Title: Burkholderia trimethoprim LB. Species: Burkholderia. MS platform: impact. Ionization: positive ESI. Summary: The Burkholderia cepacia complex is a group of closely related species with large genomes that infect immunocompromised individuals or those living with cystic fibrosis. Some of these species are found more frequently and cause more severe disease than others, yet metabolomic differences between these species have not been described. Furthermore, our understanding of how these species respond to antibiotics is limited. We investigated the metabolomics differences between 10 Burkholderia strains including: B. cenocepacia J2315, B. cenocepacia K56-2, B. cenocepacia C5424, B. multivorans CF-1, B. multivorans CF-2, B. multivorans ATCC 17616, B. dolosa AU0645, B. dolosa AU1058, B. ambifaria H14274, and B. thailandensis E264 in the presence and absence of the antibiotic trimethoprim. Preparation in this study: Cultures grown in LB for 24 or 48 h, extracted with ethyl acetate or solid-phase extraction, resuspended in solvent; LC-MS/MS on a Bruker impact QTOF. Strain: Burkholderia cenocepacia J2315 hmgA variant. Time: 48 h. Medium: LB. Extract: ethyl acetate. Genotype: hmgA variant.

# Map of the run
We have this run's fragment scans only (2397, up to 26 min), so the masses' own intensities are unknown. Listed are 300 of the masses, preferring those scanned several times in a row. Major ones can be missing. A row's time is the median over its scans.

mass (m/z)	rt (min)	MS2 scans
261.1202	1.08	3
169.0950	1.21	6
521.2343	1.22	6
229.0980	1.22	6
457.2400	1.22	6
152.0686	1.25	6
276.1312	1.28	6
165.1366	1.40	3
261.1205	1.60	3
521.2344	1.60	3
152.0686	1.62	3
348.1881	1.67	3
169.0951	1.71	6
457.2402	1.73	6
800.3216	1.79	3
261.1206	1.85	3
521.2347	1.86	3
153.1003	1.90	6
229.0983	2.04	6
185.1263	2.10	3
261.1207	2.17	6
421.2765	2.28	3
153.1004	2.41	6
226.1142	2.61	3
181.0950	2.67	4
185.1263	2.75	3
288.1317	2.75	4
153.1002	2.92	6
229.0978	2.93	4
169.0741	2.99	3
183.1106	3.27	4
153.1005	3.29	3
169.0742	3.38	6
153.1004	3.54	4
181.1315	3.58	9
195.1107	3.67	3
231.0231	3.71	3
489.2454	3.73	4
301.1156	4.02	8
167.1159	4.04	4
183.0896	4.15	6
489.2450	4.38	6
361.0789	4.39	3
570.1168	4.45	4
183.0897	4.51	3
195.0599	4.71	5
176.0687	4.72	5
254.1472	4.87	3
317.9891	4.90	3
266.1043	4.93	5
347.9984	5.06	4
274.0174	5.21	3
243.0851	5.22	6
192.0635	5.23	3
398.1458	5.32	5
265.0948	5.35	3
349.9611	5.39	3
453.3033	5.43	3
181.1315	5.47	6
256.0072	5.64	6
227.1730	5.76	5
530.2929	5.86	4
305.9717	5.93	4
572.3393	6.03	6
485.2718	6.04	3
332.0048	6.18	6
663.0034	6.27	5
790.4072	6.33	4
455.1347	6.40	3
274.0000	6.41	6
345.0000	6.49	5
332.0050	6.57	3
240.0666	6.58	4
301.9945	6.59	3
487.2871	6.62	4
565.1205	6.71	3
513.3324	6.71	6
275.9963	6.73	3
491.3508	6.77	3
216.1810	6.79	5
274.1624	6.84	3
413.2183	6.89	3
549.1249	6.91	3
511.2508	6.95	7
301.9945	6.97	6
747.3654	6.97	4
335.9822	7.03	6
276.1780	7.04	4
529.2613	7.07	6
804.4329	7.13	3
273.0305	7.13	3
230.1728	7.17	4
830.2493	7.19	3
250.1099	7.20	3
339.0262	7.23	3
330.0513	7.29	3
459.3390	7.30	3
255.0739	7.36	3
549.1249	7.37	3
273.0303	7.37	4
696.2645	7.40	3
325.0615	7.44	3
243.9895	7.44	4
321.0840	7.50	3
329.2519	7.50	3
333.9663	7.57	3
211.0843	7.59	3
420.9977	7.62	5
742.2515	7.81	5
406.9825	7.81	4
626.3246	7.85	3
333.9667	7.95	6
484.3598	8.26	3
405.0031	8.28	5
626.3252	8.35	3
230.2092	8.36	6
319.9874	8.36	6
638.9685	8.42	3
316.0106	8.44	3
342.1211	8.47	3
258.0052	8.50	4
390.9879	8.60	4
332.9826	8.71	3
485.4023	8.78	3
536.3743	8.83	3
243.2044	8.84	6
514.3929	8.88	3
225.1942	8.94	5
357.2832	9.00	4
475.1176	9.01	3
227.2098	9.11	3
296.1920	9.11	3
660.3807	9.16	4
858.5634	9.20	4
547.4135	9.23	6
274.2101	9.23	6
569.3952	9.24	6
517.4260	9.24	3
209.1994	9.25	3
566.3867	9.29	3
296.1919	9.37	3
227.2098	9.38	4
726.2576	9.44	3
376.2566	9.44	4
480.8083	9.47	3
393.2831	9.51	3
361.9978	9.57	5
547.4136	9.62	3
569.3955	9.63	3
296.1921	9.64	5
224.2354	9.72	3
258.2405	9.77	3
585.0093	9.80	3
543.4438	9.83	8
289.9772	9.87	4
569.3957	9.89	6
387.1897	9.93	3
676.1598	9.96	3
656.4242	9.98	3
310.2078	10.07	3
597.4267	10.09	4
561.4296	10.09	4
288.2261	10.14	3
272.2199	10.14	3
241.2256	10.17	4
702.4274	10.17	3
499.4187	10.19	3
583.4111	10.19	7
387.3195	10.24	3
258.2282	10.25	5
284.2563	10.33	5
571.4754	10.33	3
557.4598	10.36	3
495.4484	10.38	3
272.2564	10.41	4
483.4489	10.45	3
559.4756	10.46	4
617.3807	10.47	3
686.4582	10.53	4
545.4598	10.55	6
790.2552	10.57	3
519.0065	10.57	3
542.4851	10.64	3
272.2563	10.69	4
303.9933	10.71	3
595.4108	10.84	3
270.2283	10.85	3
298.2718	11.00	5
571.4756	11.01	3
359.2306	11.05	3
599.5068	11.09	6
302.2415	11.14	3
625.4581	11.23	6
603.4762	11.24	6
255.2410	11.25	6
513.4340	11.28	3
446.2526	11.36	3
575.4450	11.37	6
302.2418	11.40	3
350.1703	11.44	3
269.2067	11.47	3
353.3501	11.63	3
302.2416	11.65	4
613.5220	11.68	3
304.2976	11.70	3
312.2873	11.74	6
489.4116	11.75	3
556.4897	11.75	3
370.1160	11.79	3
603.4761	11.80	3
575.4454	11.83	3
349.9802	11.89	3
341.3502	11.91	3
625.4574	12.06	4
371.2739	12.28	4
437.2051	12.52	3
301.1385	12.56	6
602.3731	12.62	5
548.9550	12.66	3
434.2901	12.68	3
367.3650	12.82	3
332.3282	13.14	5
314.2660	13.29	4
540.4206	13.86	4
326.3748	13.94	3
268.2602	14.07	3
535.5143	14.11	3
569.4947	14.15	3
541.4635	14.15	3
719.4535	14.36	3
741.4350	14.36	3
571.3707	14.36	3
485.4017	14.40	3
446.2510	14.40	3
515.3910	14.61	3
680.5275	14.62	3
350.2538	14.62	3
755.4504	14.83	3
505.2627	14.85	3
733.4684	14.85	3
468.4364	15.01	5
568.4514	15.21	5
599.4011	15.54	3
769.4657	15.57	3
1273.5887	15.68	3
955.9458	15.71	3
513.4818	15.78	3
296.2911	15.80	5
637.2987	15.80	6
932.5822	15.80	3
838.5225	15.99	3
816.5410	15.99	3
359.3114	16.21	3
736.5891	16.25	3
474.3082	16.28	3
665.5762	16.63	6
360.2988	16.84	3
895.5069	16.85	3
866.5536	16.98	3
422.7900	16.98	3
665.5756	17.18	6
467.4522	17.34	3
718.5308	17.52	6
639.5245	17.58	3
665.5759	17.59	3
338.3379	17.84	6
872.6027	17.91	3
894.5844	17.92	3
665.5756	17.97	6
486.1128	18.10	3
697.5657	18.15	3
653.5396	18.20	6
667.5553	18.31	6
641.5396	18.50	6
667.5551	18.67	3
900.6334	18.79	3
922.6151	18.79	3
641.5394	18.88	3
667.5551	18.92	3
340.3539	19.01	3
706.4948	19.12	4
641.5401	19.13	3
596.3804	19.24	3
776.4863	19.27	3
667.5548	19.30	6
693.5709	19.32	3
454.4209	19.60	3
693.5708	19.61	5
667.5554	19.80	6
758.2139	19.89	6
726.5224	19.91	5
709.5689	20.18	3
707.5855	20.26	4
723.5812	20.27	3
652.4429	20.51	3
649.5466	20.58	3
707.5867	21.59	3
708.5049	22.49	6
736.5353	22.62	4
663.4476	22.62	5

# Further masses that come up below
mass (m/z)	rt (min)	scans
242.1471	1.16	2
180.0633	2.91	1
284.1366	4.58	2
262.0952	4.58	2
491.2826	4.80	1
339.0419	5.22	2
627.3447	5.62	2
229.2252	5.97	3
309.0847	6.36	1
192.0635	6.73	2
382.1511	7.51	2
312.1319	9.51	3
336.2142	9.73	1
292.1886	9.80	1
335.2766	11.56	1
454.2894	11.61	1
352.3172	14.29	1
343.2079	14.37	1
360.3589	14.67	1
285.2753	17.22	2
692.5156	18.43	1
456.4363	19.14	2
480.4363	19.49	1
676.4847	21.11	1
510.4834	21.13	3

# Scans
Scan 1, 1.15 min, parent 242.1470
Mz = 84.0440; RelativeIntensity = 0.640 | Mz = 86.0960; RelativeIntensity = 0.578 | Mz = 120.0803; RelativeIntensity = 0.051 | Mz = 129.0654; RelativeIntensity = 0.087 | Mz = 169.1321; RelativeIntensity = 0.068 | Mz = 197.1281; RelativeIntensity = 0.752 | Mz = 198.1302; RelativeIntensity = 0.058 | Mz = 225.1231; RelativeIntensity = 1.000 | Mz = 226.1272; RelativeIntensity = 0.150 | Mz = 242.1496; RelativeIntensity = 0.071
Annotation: [M+H]+ of C11H19N3O3; a weak lead is CC(C)CC1NC(=O)C(CCC(N)=O)NC1=O or something close to it. (p = 0.63). Likely class: Carboxylic acids and derivatives.
Fragment ions: 84.0440 C4H6NO+; 86.0960 C5H12N+; 120.0803 C8H10N+; 129.0654 C5H9N2O2+; 197.1281 C10H17N2O2+ (loss of CH3NO); 225.1231 C11H17N2O3+ (loss of NH3); 242.1496 precursor

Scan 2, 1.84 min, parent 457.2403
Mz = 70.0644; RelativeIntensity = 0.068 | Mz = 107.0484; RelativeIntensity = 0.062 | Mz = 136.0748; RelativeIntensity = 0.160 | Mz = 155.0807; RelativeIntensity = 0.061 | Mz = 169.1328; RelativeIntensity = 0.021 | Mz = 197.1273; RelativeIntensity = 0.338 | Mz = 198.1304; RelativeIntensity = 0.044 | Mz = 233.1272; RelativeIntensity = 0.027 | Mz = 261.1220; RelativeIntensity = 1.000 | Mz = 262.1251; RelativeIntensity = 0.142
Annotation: [M+H]+ of C24H32N4O5; a weak lead is Mabetailiamide, CC(C)C1NC(=O)C2CCCN2C(=O)C(Cc2ccc(O)cc2)NC(=O)C2CCCN2C1=O or something close to it. (p = 0.60). Likely class: Carboxylic acids and derivatives.
Fragment ions: 70.0644 C4H8N+; 107.0484 C7H7O+; 136.0748 C8H10NO+; 155.0807 C7H11N2O2+; 197.1273 C10H17N2O2+; 261.1220 C14H17N2O3+

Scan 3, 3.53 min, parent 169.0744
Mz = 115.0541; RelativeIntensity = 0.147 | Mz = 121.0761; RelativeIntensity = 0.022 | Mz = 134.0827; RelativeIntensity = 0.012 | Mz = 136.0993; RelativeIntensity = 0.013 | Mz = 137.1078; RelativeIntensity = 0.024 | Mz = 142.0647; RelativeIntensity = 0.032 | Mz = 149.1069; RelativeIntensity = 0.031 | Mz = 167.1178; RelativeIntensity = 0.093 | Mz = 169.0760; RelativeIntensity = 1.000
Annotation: [M+H]+ of C11H8N2; a weak lead is Norharman, c1ccc2c(c1)[nH]c1cnccc12 or something close to it. (p = 0.64).
Structure candidates for C11H8N2 [M+H]+, most likely first: Norharman, c1ccc2c(c1)[nH]c1cnccc12 0.49; 5-Carboline, c1ccc2c(c1)[nH]c1ccncc12 0.06; Carboline, c1ccc2c(c1)[nH]c1ncccc12 0.04; none of these 0.41
Fragment ions: 115.0541 C9H7+ (loss of C2H2N2); 142.0647 C10H8N+ (loss of HCN); 169.0760 precursor

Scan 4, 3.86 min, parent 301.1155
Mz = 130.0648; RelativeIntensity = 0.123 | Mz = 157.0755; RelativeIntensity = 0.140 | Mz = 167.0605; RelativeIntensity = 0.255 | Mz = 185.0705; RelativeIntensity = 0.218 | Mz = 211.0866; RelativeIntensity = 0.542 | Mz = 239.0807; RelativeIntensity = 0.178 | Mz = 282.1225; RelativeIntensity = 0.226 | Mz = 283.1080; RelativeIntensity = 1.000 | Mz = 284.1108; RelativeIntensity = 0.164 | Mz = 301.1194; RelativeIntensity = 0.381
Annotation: [M+H]+ of C16H16N2O4; best candidate, uncertain: 3,4,5-trihydroxy-1-(9H-pyrido[3,4-b]indol-1-yl)pentan-1-one, O=C(CC(O)C(O)CO)c1nccc2c1[nH]c1ccccc12. (p = 0.55).
Structure candidates for C16H16N2O4 [M+H]+, most likely first: 3,4,5-trihydroxy-1-(9H-pyrido[3,4-b]indol-1-yl)pentan-1-one, O=C(CC(O)C(O)CO)c1nccc2c1[nH]c1ccccc12 0.55; 3,4,5-trihydroxy-2-(9H-pyrido[3,4-b]indol-1-yl)pentanal, O=CC(c1nccc2c1[nH]c1ccccc12)C(O)C(O)CO 0.04; none of these 0.41
Fragment ions: 130.0648 C9H8N+; 157.0755 C10H9N2+; 167.0605 C11H7N2+; 185.0705 C11H9N2O+; 211.0866 C13H11N2O+ (loss of C3H6O3); 239.0807 C14H11N2O2+ (loss of C2H6O2); 283.1080 C16H15N2O3+ (loss of H2O); 301.1194 precursor

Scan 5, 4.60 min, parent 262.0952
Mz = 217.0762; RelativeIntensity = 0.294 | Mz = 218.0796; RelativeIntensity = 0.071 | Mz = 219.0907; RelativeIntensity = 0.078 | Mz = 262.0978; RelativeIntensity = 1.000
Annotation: [M+H]+ of C16H11N3O; best candidate, uncertain: 10H-indolo[3,2-b]quinoline-11-carboxamide, NC(=O)c1c2ccccc2nc2c1[nH]c1ccccc12. (p = 0.64).
Structure candidates for C16H11N3O [M+H]+, most likely first: 10H-indolo[3,2-b]quinoline-11-carboxamide, NC(=O)c1c2ccccc2nc2c1[nH]c1ccccc12 0.64; none of these 0.36
Fragment ions: 217.0762 C15H9N2+ (loss of CH3NO); 219.0907 C15H11N2+ (loss of HNCO); 262.0978 precursor

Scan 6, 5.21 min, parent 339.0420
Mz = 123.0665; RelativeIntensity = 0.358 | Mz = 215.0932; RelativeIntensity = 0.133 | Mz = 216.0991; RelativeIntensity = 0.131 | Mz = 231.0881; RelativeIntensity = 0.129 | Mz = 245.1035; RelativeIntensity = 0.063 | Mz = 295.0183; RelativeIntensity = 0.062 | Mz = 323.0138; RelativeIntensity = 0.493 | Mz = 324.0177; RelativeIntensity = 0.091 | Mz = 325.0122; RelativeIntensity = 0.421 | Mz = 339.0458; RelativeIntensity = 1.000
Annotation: [M+H]+ of C13H15BrN4O2, probably Brodimoprim, COc1cc(Cc2cnc(N)nc2N)cc(OC)c1Br. (p = 0.78). Likely class: Phenol ethers.
Structure candidates for C13H15BrN4O2 [M+H]+, most likely first: Brodimoprim, COc1cc(Cc2cnc(N)nc2N)cc(OC)c1Br 0.78; COc1cc(Cc2cnc(N)nc2N)cc(Br)c1OC 0.12; none of these 0.10
Fragment ions: 123.0665 C5H7N4+; 215.0932 C11H11N4O+; 216.0991 C11H12N4O+•; 231.0881 C11H11N4O2+; 245.1035 C12H13N4O2+ (loss of CH3Br); 295.0183 C11H12BrN4O+ (loss of C2H4O); 323.0138 C12H12BrN4O2+ (loss of CH4); 339.0458 precursor

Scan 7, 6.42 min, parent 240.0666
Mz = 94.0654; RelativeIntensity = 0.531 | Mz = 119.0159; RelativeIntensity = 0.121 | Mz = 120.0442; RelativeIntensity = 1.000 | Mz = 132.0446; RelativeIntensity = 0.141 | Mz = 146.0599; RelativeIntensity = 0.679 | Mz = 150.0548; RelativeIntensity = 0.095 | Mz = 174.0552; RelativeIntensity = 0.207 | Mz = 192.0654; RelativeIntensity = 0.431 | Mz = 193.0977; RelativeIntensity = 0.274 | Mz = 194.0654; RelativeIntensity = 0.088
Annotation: [M+H]+ of C11H13NO3S; best candidate, uncertain: Thiobutacin, CSC(CC(=O)c1ccccc1N)C(=O)O. (p = 0.68).
Structure candidates for C11H13NO3S [M+H]+, most likely first: Thiobutacin, CSC(CC(=O)c1ccccc1N)C(=O)O 0.68; 4-anilino-2-methylsulfanyl-4-oxobutanoic acid, CSC(CC(=O)Nc1ccccc1)C(=O)O 0.06; none of these 0.26
Fragment ions: 94.0654 C6H8N+; 119.0159 C4H7O2S+; 120.0442 C7H6NO+; 132.0446 C8H6NO+; 146.0599 C9H8NO+ (loss of C2H6O2S); 150.0548 C8H8NO2+ (loss of C3H6OS); 174.0552 C10H8NO2+; 192.0654 C10H10NO3+ (loss of CH4S)

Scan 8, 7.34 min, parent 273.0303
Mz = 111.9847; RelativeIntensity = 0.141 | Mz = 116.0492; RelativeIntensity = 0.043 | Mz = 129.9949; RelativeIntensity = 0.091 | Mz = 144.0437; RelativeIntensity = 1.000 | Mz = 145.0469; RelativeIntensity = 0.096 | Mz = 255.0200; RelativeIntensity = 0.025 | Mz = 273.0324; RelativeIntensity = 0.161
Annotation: [M+H]+ of C13H8N2O3S, probably Indolokine A5, O=C(O)c1csc(C(=O)c2c[nH]c3ccccc23)n1. (p = 0.74).
Structure candidates for C13H8N2O3S [M+H]+, most likely first: Indolokine A5, O=C(O)c1csc(C(=O)c2c[nH]c3ccccc23)n1 0.74; 1H-indole-3-carbonyl 1,3-thiazole-4-carboxylate, O=C(OC(=O)c1c[nH]c2ccccc12)c1cscn1 0.03; none of these 0.23
Fragment ions: 111.9847 C4H2NOS+; 116.0492 C8H6N+; 129.9949 C4H4NO2S+; 144.0437 C9H6NO+; 273.0324 precursor

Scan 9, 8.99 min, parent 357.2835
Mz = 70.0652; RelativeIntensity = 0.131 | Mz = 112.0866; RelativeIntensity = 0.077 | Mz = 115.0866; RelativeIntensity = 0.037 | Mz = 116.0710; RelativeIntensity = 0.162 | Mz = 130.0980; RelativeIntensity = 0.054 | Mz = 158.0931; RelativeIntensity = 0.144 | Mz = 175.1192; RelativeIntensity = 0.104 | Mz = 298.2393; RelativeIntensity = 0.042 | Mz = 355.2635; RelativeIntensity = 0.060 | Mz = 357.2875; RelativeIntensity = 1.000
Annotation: Level 3: C18H36N4O3 | [M+H]+ | Arg-C12:0 or isomer | CCCCCCCCCCCC(=O)NC(CCCN=C(N)N)C(=O)O Branching and double-bond position are not determined by this spectrum.
Fragment ions: 70.0652 C4H8N+; 112.0866 C5H10N3+; 115.0866 C5H11N2O+; 116.0710 C5H10NO2+; 130.0980 C5H12N3O+; 158.0931 C6H12N3O2+; 175.1192 C6H15N4O2+; 298.2393 C17H32NO3+ (loss of CH5N3); 357.2875 precursor

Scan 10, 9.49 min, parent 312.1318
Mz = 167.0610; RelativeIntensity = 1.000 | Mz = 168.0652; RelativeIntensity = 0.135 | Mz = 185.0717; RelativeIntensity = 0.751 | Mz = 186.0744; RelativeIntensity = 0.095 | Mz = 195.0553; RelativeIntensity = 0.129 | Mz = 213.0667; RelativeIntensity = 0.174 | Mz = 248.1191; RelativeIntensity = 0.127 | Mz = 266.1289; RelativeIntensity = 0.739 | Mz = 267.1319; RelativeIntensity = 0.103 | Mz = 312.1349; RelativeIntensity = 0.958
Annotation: [M+H]+ of C17H17N3O3; best candidate, uncertain: CC(C)C(NC(=O)c1cc2c(cn1)[nH]c1ccccc12)C(=O)O. (p = 0.58).
Structure candidates for C17H17N3O3 [M+H]+, most likely first: CC(C)C(NC(=O)c1cc2c(cn1)[nH]c1ccccc12)C(=O)O 0.58; CC(C)C(NC(=O)c1nccc2c1[nH]c1ccccc12)C(=O)O (in silico) 0.05; none of these 0.37
Fragment ions: 167.0610 C11H7N2+; 185.0717 C11H9N2O+; 195.0553 C12H7N2O+; 213.0667 C12H9N2O2+ (loss of C5H9NO); 248.1191 C16H14N3+ (loss of CH2O2 + H2O); 266.1289 C16H16N3O+ (loss of CH2O2); 312.1349 precursor

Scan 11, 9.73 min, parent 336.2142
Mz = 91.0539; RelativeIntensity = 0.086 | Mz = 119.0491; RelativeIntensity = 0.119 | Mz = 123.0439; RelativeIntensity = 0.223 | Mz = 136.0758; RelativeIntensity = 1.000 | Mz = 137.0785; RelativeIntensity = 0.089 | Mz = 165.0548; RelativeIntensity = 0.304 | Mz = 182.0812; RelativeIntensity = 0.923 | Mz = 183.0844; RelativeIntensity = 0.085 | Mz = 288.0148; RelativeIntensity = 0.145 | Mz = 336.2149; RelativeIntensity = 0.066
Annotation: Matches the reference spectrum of C10:0 N-Acyl Tyrosine. Formula C19H29NO4, ion [M+H]+, structure CCCCCCCCCC(=O)NC(Cc1ccc(O)cc1)C(=O)O.
Fragment ions: 91.0539 C7H7+ benzyl/tropylium; 119.0491 C8H7O+; 123.0439 C7H7O2+; 136.0758 C8H10NO+ tyrosine immonium; 165.0548 C9H9O3+; 182.0812 C9H12NO3+; 336.2149 precursor

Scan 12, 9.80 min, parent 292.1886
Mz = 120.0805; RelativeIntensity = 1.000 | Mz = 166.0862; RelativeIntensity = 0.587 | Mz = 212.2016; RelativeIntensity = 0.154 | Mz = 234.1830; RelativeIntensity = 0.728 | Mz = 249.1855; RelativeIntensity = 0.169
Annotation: Likely Phe-C8:0, CCCCCCCC(=O)NC(Cc1ccccc1)C(=O)O or a close isomer (C17H25NO3, [M+H]+). (p = 0.81). Likely class: Carboxylic acids and derivatives.
Structure candidates for C17H25NO3 [M+H]+, most likely first: Phe-C8:0, CCCCCCCC(=O)NC(Cc1ccccc1)C(=O)O 0.43; CCC(C)CCCC(=O)NC(Cc1ccccc1)C(=O)O (in silico) 0.04; CCCC(C)CCC(=O)NC(Cc1ccccc1)C(=O)O (in silico) 0.04; none of these 0.49
Fragment ions: 120.0805 C8H10N+; 166.0862 C9H12NO2+; 249.1855 C16H25O2+ (loss of HNCO)

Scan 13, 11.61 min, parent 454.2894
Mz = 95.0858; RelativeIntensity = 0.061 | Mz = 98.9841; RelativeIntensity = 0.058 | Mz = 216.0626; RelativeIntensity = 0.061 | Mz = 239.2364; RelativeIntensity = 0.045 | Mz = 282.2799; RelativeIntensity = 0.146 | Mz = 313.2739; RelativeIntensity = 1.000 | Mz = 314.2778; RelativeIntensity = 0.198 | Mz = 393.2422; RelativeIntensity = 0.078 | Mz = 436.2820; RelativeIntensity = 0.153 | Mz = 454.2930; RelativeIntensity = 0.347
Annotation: Level 3: LPE 16:0 | C21H44NO7P | [M+H]+. The spectrum gives chain length, not branching or attachment site.
Fragment ions: 95.0858 C7H11+; 98.9841 H4O4P+; 216.0626 C5H15NO6P+; 239.2364 C16H31O+; 282.2799 C18H36NO+; 313.2739 C19H37O3+; 436.2820 C21H43NO6P+ (loss of H2O); 454.2930 precursor

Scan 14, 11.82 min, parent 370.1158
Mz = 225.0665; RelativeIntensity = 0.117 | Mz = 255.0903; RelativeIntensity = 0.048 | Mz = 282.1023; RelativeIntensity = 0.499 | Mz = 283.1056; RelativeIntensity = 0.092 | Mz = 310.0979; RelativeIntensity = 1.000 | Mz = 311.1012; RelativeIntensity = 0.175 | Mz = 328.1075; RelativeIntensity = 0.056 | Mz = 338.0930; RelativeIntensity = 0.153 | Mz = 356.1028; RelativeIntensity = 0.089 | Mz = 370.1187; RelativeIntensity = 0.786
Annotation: [M+H]+ of C22H15N3O3; a weak lead is COC(=O)c1cc2c([nH]c3ccccc32)c(C(=O)c2c[nH]c3ccccc23)n1 or something close to it. (p = 0.51).
Structure candidates for C22H15N3O3 [M+H]+, most likely first: COC(=O)c1cc2c([nH]c3ccccc32)c(C(=O)c2c[nH]c3ccccc23)n1 0.41; COC(=O)c1cc2c([nH]c3ccccc32)c(=O)c(-c2c[nH]c3ccccc23)n1 (in silico) 0.06; none of these 0.53
Fragment ions: 225.0665 C13H9N2O2+; 255.0903 C18H11N2+; 282.1023 C19H12N3+ (loss of C3H4O3); 310.0979 C20H12N3O+ (loss of C2H4O2); 328.1075 C20H14N3O2+ (loss of C2H2O); 338.0930 C21H12N3O2+ (loss of CH4O); 356.1028 C21H14N3O3+ (loss of CH2); 370.1187 precursor

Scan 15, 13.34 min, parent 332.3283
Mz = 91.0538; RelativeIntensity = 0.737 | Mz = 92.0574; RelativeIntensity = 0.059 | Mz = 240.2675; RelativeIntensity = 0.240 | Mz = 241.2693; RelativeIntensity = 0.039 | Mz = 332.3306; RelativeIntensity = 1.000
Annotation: Likely Benzyl-dimethyl-tetradecylammonium, CCCCCCCCCCCCCC[N+](C)(C)Cc1ccccc1 or a close isomer (C23H42N, [M]+). (p = 0.77).
Fragment ions: 91.0538 C7H7+; 240.2675 C16H34N+ (loss of C7H8); 332.3306 precursor

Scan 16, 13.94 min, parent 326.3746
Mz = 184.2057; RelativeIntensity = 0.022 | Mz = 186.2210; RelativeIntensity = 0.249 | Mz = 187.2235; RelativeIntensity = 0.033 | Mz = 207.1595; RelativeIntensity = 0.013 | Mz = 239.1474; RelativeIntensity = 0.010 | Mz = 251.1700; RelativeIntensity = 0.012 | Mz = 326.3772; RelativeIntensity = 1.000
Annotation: Didecyl-dimethylammonium, CCCCCCCCCC[N+](C)(C)CCCCCCCCCC or a close isomer (C22H48N, [M]+). (p = 0.95). Likely class: Organonitrogen compounds.
Structure candidates for C22H48N [M]+, most likely first: Didecyl-dimethylammonium, CCCCCCCCCC[N+](C)(C)CCCCCCCCCC 0.48; none of these 0.52
Fragment ions: 184.2057 C12H26N+; 186.2210 C12H28N+; 326.3772 precursor

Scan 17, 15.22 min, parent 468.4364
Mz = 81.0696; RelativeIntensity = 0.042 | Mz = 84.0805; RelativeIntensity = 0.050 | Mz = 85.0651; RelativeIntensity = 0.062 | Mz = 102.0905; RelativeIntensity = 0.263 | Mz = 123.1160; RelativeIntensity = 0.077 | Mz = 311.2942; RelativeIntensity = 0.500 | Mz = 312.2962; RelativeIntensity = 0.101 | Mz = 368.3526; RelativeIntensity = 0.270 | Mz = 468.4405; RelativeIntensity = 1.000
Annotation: [M+H]+ of C29H57NO3; a weak lead is CCCCCCCCCCCCCCCCCC(=O)OCCN1C(C)(C)CC(O)CC1(C)C or something close to it. (p = 0.70).
Fragment ions: 81.0696 C6H9+; 84.0805 C5H10N+; 85.0651 C5H9O+; 102.0905 C5H12NO+; 123.1160 C9H15+; 311.2942 C20H39O2+; 368.3526 C23H46NO2+; 468.4405 precursor

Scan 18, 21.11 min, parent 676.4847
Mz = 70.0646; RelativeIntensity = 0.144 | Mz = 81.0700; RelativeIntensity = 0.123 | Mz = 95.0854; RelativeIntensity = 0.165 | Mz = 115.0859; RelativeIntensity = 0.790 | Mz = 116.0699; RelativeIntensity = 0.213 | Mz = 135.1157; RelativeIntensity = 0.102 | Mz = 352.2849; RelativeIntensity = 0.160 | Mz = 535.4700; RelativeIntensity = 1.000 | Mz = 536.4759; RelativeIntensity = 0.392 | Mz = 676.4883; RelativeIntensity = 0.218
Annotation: Lipid: PE 31:1 (C36H70NO8P, [M+H]+).
Fragment ions: 70.0646 C4H8N+; 81.0700 C6H9+; 95.0854 C7H11+; 116.0699 C5H10NO2+; 352.2849 C21H38NO3+; 535.4700 C34H63O4+; 676.4883 precursor

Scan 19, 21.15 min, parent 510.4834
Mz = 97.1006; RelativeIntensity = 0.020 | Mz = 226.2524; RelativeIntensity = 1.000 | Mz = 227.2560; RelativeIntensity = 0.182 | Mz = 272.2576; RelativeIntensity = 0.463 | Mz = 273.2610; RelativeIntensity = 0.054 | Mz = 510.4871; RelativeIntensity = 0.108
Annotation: Likely 2-(hexadecanoylamino)hexadecanoic acid, CCCCCCCCCCCCCCCC(=O)NC(CCCCCCCCCCCCCC)C(=O)O or a close isomer (C32H63NO3, [M+H]+). (p = 0.79). Likely class: Carboxylic acids and derivatives.
Fragment ions: 226.2524 C15H32N+; 272.2576 C16H34NO2+; 510.4871 precursor

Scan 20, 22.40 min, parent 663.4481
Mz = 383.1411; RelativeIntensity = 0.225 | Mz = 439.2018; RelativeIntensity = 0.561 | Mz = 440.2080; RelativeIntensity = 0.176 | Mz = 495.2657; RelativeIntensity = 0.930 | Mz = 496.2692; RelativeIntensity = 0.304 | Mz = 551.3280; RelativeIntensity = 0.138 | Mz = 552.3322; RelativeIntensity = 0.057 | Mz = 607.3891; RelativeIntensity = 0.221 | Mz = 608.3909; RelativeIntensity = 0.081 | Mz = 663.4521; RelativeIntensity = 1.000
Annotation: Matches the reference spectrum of Tris(2,4-di-tert-butylphenyl)phosphate. Formula C42H63O4P, ion [M+H]+, structure CC(C)(C)c1ccc(OP(=O)(Oc2ccc(C(C)(C)C)cc2C(C)(C)C)Oc2ccc(C(C)(C)C)cc2C(C)(C)C)c(C(C)(C)C)c1.
Fragment ions: 383.1411 C22H24O4P+; 439.2018 C26H32O4P+; 495.2657 C30H40O4P+; 551.3280 C34H48O4P+; 607.3891 C38H56O4P+ (loss of C4H8); 663.4521 precursor

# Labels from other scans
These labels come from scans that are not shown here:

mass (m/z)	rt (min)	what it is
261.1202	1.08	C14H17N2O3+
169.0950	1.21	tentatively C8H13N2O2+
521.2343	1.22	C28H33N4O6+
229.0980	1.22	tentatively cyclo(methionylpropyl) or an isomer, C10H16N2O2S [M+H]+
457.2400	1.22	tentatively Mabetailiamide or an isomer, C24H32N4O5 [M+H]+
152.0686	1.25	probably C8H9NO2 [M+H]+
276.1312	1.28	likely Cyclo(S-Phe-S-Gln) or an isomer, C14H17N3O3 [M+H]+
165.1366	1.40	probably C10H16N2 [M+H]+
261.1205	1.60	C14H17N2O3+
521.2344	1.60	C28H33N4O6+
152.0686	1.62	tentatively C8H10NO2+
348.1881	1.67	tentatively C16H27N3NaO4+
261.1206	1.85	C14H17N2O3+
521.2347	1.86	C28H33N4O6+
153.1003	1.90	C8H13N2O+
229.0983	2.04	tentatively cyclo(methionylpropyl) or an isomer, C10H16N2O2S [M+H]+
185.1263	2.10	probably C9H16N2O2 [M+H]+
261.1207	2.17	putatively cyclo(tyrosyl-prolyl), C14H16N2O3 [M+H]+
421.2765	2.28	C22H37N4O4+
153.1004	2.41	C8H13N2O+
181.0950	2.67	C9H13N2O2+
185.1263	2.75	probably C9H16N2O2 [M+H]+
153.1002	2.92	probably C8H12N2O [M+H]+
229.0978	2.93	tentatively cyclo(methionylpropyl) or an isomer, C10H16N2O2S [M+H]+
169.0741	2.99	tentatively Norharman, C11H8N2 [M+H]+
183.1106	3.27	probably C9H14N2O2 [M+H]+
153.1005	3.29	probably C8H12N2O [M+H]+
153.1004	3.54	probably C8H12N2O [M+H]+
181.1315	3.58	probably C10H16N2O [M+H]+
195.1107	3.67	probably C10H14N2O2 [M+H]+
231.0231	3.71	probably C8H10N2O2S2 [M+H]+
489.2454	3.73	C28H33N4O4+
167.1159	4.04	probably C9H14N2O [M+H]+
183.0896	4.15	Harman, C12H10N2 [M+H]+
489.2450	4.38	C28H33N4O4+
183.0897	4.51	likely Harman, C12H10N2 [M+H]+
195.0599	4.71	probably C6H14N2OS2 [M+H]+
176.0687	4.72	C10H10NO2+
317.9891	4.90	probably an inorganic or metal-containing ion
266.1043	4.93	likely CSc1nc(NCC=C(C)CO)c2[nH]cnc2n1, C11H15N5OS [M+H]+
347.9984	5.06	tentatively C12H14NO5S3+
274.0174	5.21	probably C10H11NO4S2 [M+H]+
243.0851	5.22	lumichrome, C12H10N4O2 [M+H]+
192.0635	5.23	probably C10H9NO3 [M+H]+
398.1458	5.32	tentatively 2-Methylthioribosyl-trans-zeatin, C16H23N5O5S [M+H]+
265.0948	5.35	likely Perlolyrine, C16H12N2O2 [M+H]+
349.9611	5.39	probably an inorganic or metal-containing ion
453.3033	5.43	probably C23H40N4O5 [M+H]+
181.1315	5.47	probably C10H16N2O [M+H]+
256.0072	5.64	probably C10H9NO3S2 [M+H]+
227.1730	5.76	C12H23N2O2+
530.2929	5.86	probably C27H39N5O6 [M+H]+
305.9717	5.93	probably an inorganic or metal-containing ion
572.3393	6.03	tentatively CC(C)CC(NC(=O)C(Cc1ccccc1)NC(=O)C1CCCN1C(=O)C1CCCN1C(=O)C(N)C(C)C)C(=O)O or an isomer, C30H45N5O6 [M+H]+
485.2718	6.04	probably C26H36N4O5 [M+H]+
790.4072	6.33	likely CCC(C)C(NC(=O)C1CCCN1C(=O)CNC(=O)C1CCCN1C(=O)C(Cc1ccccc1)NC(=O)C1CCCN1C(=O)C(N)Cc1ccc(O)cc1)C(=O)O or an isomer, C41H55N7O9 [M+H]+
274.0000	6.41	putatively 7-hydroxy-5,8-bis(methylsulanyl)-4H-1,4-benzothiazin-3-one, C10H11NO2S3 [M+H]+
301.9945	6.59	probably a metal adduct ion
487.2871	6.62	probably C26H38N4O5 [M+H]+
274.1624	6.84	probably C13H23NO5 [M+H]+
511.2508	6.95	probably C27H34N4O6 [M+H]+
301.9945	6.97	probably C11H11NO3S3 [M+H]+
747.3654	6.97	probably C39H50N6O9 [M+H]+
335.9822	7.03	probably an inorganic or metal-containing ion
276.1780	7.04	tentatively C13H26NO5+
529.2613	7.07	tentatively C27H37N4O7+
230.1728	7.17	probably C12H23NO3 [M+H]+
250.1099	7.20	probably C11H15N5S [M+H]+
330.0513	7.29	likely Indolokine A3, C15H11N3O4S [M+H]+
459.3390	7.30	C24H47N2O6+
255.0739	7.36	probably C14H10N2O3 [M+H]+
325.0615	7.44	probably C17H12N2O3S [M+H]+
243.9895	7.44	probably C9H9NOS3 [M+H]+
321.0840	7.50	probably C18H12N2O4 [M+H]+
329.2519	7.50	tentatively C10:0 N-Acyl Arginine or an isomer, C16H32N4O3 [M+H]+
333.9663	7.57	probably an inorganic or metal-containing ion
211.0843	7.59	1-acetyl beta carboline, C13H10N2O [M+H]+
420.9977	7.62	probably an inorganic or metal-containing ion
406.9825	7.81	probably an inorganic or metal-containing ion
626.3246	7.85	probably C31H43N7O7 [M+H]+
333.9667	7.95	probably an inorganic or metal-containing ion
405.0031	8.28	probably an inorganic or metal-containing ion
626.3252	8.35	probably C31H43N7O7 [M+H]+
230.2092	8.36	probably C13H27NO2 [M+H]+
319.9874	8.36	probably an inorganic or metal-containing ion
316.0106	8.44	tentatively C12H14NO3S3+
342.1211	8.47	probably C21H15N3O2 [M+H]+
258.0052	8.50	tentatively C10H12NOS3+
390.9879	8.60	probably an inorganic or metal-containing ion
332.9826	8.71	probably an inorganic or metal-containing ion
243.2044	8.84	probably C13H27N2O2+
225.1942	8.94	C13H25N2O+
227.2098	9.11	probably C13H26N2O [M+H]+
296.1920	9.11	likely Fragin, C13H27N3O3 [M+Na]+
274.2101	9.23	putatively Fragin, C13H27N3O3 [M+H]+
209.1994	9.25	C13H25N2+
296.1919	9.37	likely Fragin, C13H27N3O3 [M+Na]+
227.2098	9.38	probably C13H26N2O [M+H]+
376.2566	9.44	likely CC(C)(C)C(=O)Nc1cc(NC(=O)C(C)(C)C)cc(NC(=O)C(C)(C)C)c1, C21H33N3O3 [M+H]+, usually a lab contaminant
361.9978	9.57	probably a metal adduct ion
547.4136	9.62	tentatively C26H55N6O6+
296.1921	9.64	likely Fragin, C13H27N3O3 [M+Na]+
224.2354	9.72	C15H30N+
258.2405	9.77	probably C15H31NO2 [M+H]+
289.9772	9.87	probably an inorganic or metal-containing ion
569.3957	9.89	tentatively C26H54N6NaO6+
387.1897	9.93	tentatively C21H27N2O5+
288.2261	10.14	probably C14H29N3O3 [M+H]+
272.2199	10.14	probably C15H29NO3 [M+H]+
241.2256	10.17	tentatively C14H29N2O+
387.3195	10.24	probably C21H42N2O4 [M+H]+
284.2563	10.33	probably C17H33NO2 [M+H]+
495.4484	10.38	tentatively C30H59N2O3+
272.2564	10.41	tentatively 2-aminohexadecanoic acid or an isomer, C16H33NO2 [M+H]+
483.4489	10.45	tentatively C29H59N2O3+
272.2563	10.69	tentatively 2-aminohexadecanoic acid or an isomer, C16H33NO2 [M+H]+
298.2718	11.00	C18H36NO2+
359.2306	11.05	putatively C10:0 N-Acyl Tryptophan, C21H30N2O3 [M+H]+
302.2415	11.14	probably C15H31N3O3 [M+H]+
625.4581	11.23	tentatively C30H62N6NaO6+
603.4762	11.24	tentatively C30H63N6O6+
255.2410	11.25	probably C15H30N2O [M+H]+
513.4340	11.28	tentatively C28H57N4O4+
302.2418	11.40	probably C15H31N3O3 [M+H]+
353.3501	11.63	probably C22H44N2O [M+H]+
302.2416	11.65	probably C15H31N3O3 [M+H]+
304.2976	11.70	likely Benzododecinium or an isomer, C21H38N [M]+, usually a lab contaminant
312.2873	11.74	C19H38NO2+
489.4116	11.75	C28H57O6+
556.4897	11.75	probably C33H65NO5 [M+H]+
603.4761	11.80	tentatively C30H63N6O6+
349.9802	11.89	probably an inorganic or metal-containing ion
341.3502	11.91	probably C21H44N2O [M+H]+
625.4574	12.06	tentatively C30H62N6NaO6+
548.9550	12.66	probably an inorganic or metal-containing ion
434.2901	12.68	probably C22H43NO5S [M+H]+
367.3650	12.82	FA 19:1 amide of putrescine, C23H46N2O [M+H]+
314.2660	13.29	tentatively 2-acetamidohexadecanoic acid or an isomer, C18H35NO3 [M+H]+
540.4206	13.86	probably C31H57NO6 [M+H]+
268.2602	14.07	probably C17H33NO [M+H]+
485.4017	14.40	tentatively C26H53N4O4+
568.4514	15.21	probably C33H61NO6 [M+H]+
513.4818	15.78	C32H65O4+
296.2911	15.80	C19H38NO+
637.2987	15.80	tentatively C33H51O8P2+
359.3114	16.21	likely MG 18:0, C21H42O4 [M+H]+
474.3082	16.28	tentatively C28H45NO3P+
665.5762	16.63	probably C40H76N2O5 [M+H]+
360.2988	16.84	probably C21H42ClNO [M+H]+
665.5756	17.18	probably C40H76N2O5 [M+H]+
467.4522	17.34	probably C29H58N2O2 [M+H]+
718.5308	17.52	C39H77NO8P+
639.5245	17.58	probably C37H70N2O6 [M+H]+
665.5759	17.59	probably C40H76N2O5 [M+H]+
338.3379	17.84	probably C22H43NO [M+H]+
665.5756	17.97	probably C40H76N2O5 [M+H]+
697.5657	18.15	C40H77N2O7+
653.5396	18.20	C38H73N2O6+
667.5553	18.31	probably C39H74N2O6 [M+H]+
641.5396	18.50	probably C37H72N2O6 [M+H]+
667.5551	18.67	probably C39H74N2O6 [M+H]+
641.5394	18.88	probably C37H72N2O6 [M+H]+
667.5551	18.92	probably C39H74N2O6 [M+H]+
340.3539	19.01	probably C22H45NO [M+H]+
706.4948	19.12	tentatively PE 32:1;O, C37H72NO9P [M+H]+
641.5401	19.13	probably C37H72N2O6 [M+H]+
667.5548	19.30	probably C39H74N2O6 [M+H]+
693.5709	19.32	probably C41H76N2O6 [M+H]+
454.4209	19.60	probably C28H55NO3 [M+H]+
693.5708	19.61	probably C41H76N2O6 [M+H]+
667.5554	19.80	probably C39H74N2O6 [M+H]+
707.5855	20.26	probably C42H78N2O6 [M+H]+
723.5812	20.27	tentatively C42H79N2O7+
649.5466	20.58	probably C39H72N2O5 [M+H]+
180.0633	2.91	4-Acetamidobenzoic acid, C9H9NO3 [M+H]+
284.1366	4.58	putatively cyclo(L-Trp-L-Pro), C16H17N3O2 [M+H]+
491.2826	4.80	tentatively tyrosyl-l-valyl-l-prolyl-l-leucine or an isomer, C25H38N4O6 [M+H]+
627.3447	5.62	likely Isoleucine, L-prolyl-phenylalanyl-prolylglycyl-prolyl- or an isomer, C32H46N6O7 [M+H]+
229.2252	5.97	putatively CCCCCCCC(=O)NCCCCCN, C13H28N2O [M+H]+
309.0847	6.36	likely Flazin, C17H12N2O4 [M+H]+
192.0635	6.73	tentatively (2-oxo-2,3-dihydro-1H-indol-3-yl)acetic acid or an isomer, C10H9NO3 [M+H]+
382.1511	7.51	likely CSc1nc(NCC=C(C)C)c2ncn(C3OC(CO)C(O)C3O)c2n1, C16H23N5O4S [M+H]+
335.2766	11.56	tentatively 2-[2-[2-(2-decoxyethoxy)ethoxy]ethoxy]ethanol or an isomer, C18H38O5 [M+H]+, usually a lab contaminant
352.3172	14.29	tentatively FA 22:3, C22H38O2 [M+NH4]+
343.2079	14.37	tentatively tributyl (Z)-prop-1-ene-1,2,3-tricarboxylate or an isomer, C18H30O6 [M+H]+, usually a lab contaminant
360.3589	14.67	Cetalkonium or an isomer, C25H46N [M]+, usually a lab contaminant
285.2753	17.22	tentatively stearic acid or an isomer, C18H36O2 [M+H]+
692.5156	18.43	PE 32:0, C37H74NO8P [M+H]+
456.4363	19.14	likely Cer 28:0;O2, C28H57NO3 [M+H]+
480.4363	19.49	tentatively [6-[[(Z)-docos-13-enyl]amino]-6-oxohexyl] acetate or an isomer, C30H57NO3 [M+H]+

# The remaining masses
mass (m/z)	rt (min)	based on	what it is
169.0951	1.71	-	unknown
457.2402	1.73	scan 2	tentatively Mabetailiamide or an isomer, C24H32N4O5 [M+H]+
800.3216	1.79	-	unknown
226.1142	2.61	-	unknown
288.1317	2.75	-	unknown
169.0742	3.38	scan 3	tentatively Norharman or an isomer, C11H8N2 [M+H]+
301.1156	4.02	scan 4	tentatively 3,4,5-trihydroxy-1-(9H-pyrido[3,4-b]indol-1-yl)pentan-1-one, C16H16N2O4 [M+H]+
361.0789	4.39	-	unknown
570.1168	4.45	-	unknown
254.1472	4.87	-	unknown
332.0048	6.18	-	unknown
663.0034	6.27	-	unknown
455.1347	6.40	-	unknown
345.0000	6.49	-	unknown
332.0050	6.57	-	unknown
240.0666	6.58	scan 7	tentatively Thiobutacin, C11H13NO3S [M+H]+
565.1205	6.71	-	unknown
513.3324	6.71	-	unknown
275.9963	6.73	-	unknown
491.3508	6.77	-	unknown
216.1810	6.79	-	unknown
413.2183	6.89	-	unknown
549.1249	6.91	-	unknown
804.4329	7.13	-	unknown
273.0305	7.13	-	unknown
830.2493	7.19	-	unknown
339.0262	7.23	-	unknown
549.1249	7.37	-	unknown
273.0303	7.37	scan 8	likely Indolokine A5, C13H8N2O3S [M+H]+
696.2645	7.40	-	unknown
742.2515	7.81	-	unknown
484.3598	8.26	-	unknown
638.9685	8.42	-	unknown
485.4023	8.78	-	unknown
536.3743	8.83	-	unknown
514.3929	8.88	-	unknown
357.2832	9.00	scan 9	tentatively Arg-C12:0 or an isomer, C18H36N4O3 [M+H]+
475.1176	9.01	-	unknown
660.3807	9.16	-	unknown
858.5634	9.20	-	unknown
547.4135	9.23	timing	probably [2M+H]+ of the molecule that gives 274.2101 (putatively Fragin)
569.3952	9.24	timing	probably [2M+Na]+ of the molecule that gives 274.2101 (putatively Fragin)
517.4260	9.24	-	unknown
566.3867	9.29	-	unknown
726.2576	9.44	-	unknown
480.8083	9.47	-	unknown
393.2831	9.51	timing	probably [M+NH4]+ of the molecule that gives 376.2566 (C21H33N3O3), usually a lab contaminant
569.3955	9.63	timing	probably [2M+Na]+ of the molecule that gives 296.1921 (likely Fragin)
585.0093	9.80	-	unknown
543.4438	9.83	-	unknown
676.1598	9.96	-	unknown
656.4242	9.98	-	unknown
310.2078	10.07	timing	probably [M+Na]+ of the molecule that gives 288.2261 (C14H29N3O3)
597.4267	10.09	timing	probably [2M+Na]+ of the molecule that gives 288.2261 (C14H29N3O3)
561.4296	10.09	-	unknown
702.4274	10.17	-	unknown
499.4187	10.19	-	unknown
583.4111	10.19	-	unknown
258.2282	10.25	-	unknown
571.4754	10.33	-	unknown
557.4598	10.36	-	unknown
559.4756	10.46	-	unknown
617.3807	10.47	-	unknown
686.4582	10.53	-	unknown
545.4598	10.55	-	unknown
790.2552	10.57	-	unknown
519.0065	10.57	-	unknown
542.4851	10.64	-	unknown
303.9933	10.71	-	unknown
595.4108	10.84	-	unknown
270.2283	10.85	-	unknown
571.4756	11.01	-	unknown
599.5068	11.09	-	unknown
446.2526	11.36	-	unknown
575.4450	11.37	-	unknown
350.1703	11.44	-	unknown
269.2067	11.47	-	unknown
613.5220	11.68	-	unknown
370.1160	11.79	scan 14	tentatively COC(=O)c1cc2c([nH]c3ccccc32)c(C(=O)c2c[nH]c3ccccc23)n1 or an isomer, C22H15N3O3 [M+H]+
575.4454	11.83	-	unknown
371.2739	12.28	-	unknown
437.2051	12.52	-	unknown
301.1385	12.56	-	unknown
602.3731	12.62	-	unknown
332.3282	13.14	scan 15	likely Benzyl-dimethyl-tetradecylammonium or an isomer, C23H42N [M]+, usually a lab contaminant
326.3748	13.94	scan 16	Didecyl-dimethylammonium or an isomer, C22H48N [M]+, usually a lab contaminant
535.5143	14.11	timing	probably [2M+H]+ of the molecule that gives 268.2602 (C17H33NO)
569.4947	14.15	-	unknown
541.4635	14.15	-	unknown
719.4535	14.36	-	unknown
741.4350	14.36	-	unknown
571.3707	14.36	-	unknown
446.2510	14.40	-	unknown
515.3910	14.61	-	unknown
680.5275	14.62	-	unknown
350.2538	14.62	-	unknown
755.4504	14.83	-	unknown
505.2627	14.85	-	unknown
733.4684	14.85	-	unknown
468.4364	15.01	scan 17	tentatively CCCCCCCCCCCCCCCCCC(=O)OCCN1C(C)(C)CC(O)CC1(C)C or an isomer, C29H57NO3 [M+H]+, usually a lab contaminant
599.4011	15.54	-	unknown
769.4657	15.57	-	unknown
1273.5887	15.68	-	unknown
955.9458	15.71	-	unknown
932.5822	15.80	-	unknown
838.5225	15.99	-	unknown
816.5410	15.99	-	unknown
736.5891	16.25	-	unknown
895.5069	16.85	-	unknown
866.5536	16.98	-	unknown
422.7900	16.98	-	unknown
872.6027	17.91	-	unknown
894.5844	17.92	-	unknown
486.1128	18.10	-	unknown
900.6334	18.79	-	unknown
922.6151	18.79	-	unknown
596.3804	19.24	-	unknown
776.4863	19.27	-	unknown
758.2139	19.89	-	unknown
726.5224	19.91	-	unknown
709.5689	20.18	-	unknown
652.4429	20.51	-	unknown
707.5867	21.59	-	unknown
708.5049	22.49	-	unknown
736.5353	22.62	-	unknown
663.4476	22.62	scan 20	putatively Tris(2,4-di-tert-butylphenyl)phosphate, C42H63O4P [M+H]+, usually a lab contaminant
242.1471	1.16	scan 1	tentatively CC(C)CC1NC(=O)C(CCC(N)=O)NC1=O or an isomer, C11H19N3O3 [M+H]+
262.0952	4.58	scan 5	tentatively 10H-indolo[3,2-b]quinoline-11-carboxamide, C16H11N3O [M+H]+
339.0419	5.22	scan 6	likely Brodimoprim, C13H15BrN4O2 [M+H]+
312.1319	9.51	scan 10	tentatively CC(C)C(NC(=O)c1cc2c(cn1)[nH]c1ccccc12)C(=O)O, C17H17N3O3 [M+H]+
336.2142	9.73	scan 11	putatively C10:0 N-Acyl Tyrosine, C19H29NO4 [M+H]+
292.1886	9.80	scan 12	likely Phe-C8:0 or an isomer, C17H25NO3 [M+H]+
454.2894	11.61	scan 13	LPE 16:0, C21H44NO7P [M+H]+
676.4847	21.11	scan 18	PE 31:1, C36H70NO8P [M+H]+
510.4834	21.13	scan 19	likely 2-(hexadecanoylamino)hexadecanoic acid or an isomer, C32H63NO3 [M+H]+

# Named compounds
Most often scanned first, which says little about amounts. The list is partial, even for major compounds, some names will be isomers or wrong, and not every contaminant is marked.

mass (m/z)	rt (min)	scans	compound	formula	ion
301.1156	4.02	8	tentatively 3,4,5-trihydroxy-1-(9H-pyrido[3,4-b]indol-1-yl)pentan-1-one	C16H16N2O4	[M+H]+
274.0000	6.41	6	putatively 7-hydroxy-5,8-bis(methylsulanyl)-4H-1,4-benzothiazin-3-one	C10H11NO2S3	[M+H]+
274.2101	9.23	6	putatively Fragin	C13H27N3O3	[M+H]+
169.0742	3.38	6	tentatively Norharman or an isomer	C11H8N2	[M+H]+
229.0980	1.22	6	tentatively cyclo(methionylpropyl) or an isomer	C10H16N2O2S	[M+H]+
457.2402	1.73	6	tentatively Mabetailiamide or an isomer	C24H32N4O5	[M+H]+
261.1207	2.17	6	putatively cyclo(tyrosyl-prolyl)	C14H16N2O3	[M+H]+
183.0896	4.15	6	Harman	C12H10N2	[M+H]+
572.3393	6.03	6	tentatively CC(C)CC(NC(=O)C(Cc1ccccc1)NC(=O)C1CCCN1C(=O)C1CCCN1C(=O)C(N)C(C)C)C(=O)O or an isomer	C30H45N5O6	[M+H]+
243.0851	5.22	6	lumichrome	C12H10N4O2	[M+H]+
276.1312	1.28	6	likely Cyclo(S-Phe-S-Gln) or an isomer	C14H17N3O3	[M+H]+
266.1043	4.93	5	likely CSc1nc(NCC=C(C)CO)c2[nH]cnc2n1	C11H15N5OS	[M+H]+
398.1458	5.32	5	tentatively 2-Methylthioribosyl-trans-zeatin	C16H23N5O5S	[M+H]+
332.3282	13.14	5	likely Benzyl-dimethyl-tetradecylammonium or an isomer, usually a lab contaminant	C23H42N	[M]+
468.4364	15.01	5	tentatively CCCCCCCCCCCCCCCCCC(=O)OCCN1C(C)(C)CC(O)CC1(C)C or an isomer, usually a lab contaminant	C29H57NO3	[M+H]+
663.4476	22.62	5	putatively Tris(2,4-di-tert-butylphenyl)phosphate, usually a lab contaminant	C42H63O4P	[M+H]+
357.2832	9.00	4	tentatively Arg-C12:0 or an isomer	C18H36N4O3	[M+H]+
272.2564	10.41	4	tentatively 2-aminohexadecanoic acid or an isomer	C16H33NO2	[M+H]+
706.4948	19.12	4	tentatively PE 32:1;O	C37H72NO9P	[M+H]+
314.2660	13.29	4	tentatively 2-acetamidohexadecanoic acid or an isomer	C18H35NO3	[M+H]+
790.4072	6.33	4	likely CCC(C)C(NC(=O)C1CCCN1C(=O)CNC(=O)C1CCCN1C(=O)C(Cc1ccccc1)NC(=O)C1CCCN1C(=O)C(N)Cc1ccc(O)cc1)C(=O)O or an isomer	C41H55N7O9	[M+H]+
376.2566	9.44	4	likely CC(C)(C)C(=O)Nc1cc(NC(=O)C(C)(C)C)cc(NC(=O)C(C)(C)C)c1, usually a lab contaminant	C21H33N3O3	[M+H]+
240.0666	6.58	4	tentatively Thiobutacin	C11H13NO3S	[M+H]+
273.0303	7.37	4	likely Indolokine A5	C13H8N2O3S	[M+H]+
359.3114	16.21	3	likely MG 18:0	C21H42O4	[M+H]+
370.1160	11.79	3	tentatively COC(=O)c1cc2c([nH]c3ccccc32)c(C(=O)c2c[nH]c3ccccc23)n1 or an isomer	C22H15N3O3	[M+H]+
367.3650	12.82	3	FA 19:1 amide of putrescine	C23H46N2O	[M+H]+
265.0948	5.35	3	likely Perlolyrine	C16H12N2O2	[M+H]+
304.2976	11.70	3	likely Benzododecinium or an isomer, usually a lab contaminant	C21H38N	[M]+
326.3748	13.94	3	Didecyl-dimethylammonium or an isomer, usually a lab contaminant	C22H48N	[M]+
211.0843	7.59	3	1-acetyl beta carboline	C13H10N2O	[M+H]+
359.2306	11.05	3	putatively C10:0 N-Acyl Tryptophan	C21H30N2O3	[M+H]+
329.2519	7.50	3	tentatively C10:0 N-Acyl Arginine or an isomer	C16H32N4O3	[M+H]+
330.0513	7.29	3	likely Indolokine A3	C15H11N3O4S	[M+H]+
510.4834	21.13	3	likely 2-(hexadecanoylamino)hexadecanoic acid or an isomer	C32H63NO3	[M+H]+
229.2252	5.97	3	putatively CCCCCCCC(=O)NCCCCCN	C13H28N2O	[M+H]+
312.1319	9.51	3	tentatively CC(C)C(NC(=O)c1cc2c(cn1)[nH]c1ccccc12)C(=O)O	C17H17N3O3	[M+H]+
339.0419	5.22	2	likely Brodimoprim	C13H15BrN4O2	[M+H]+
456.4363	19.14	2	likely Cer 28:0;O2	C28H57NO3	[M+H]+
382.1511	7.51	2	likely CSc1nc(NCC=C(C)C)c2ncn(C3OC(CO)C(O)C3O)c2n1	C16H23N5O4S	[M+H]+
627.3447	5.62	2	likely Isoleucine, L-prolyl-phenylalanyl-prolylglycyl-prolyl- or an isomer	C32H46N6O7	[M+H]+
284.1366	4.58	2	putatively cyclo(L-Trp-L-Pro)	C16H17N3O2	[M+H]+
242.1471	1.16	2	tentatively CC(C)CC1NC(=O)C(CCC(N)=O)NC1=O or an isomer	C11H19N3O3	[M+H]+
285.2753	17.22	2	tentatively stearic acid or an isomer	C18H36O2	[M+H]+
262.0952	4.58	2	tentatively 10H-indolo[3,2-b]quinoline-11-carboxamide	C16H11N3O	[M+H]+
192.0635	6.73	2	tentatively (2-oxo-2,3-dihydro-1H-indol-3-yl)acetic acid or an isomer	C10H9NO3	[M+H]+
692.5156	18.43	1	PE 32:0	C37H74NO8P	[M+H]+
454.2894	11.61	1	LPE 16:0	C21H44NO7P	[M+H]+
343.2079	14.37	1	tentatively tributyl (Z)-prop-1-ene-1,2,3-tricarboxylate or an isomer, usually a lab contaminant	C18H30O6	[M+H]+
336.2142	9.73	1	putatively C10:0 N-Acyl Tyrosine	C19H29NO4	[M+H]+
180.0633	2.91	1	4-Acetamidobenzoic acid	C9H9NO3	[M+H]+
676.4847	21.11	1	PE 31:1	C36H70NO8P	[M+H]+
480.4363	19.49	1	tentatively [6-[[(Z)-docos-13-enyl]amino]-6-oxohexyl] acetate or an isomer	C30H57NO3	[M+H]+
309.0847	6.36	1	likely Flazin	C17H12N2O4	[M+H]+
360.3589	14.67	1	Cetalkonium or an isomer, usually a lab contaminant	C25H46N	[M]+
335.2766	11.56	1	tentatively 2-[2-[2-(2-decoxyethoxy)ethoxy]ethoxy]ethanol or an isomer, usually a lab contaminant	C18H38O5	[M+H]+
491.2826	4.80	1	tentatively tyrosyl-l-valyl-l-prolyl-l-leucine or an isomer	C25H38N4O6	[M+H]+
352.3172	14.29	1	tentatively FA 22:3	C22H38O2	[M+NH4]+
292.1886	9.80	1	likely Phe-C8:0 or an isomer	C17H25NO3	[M+H]+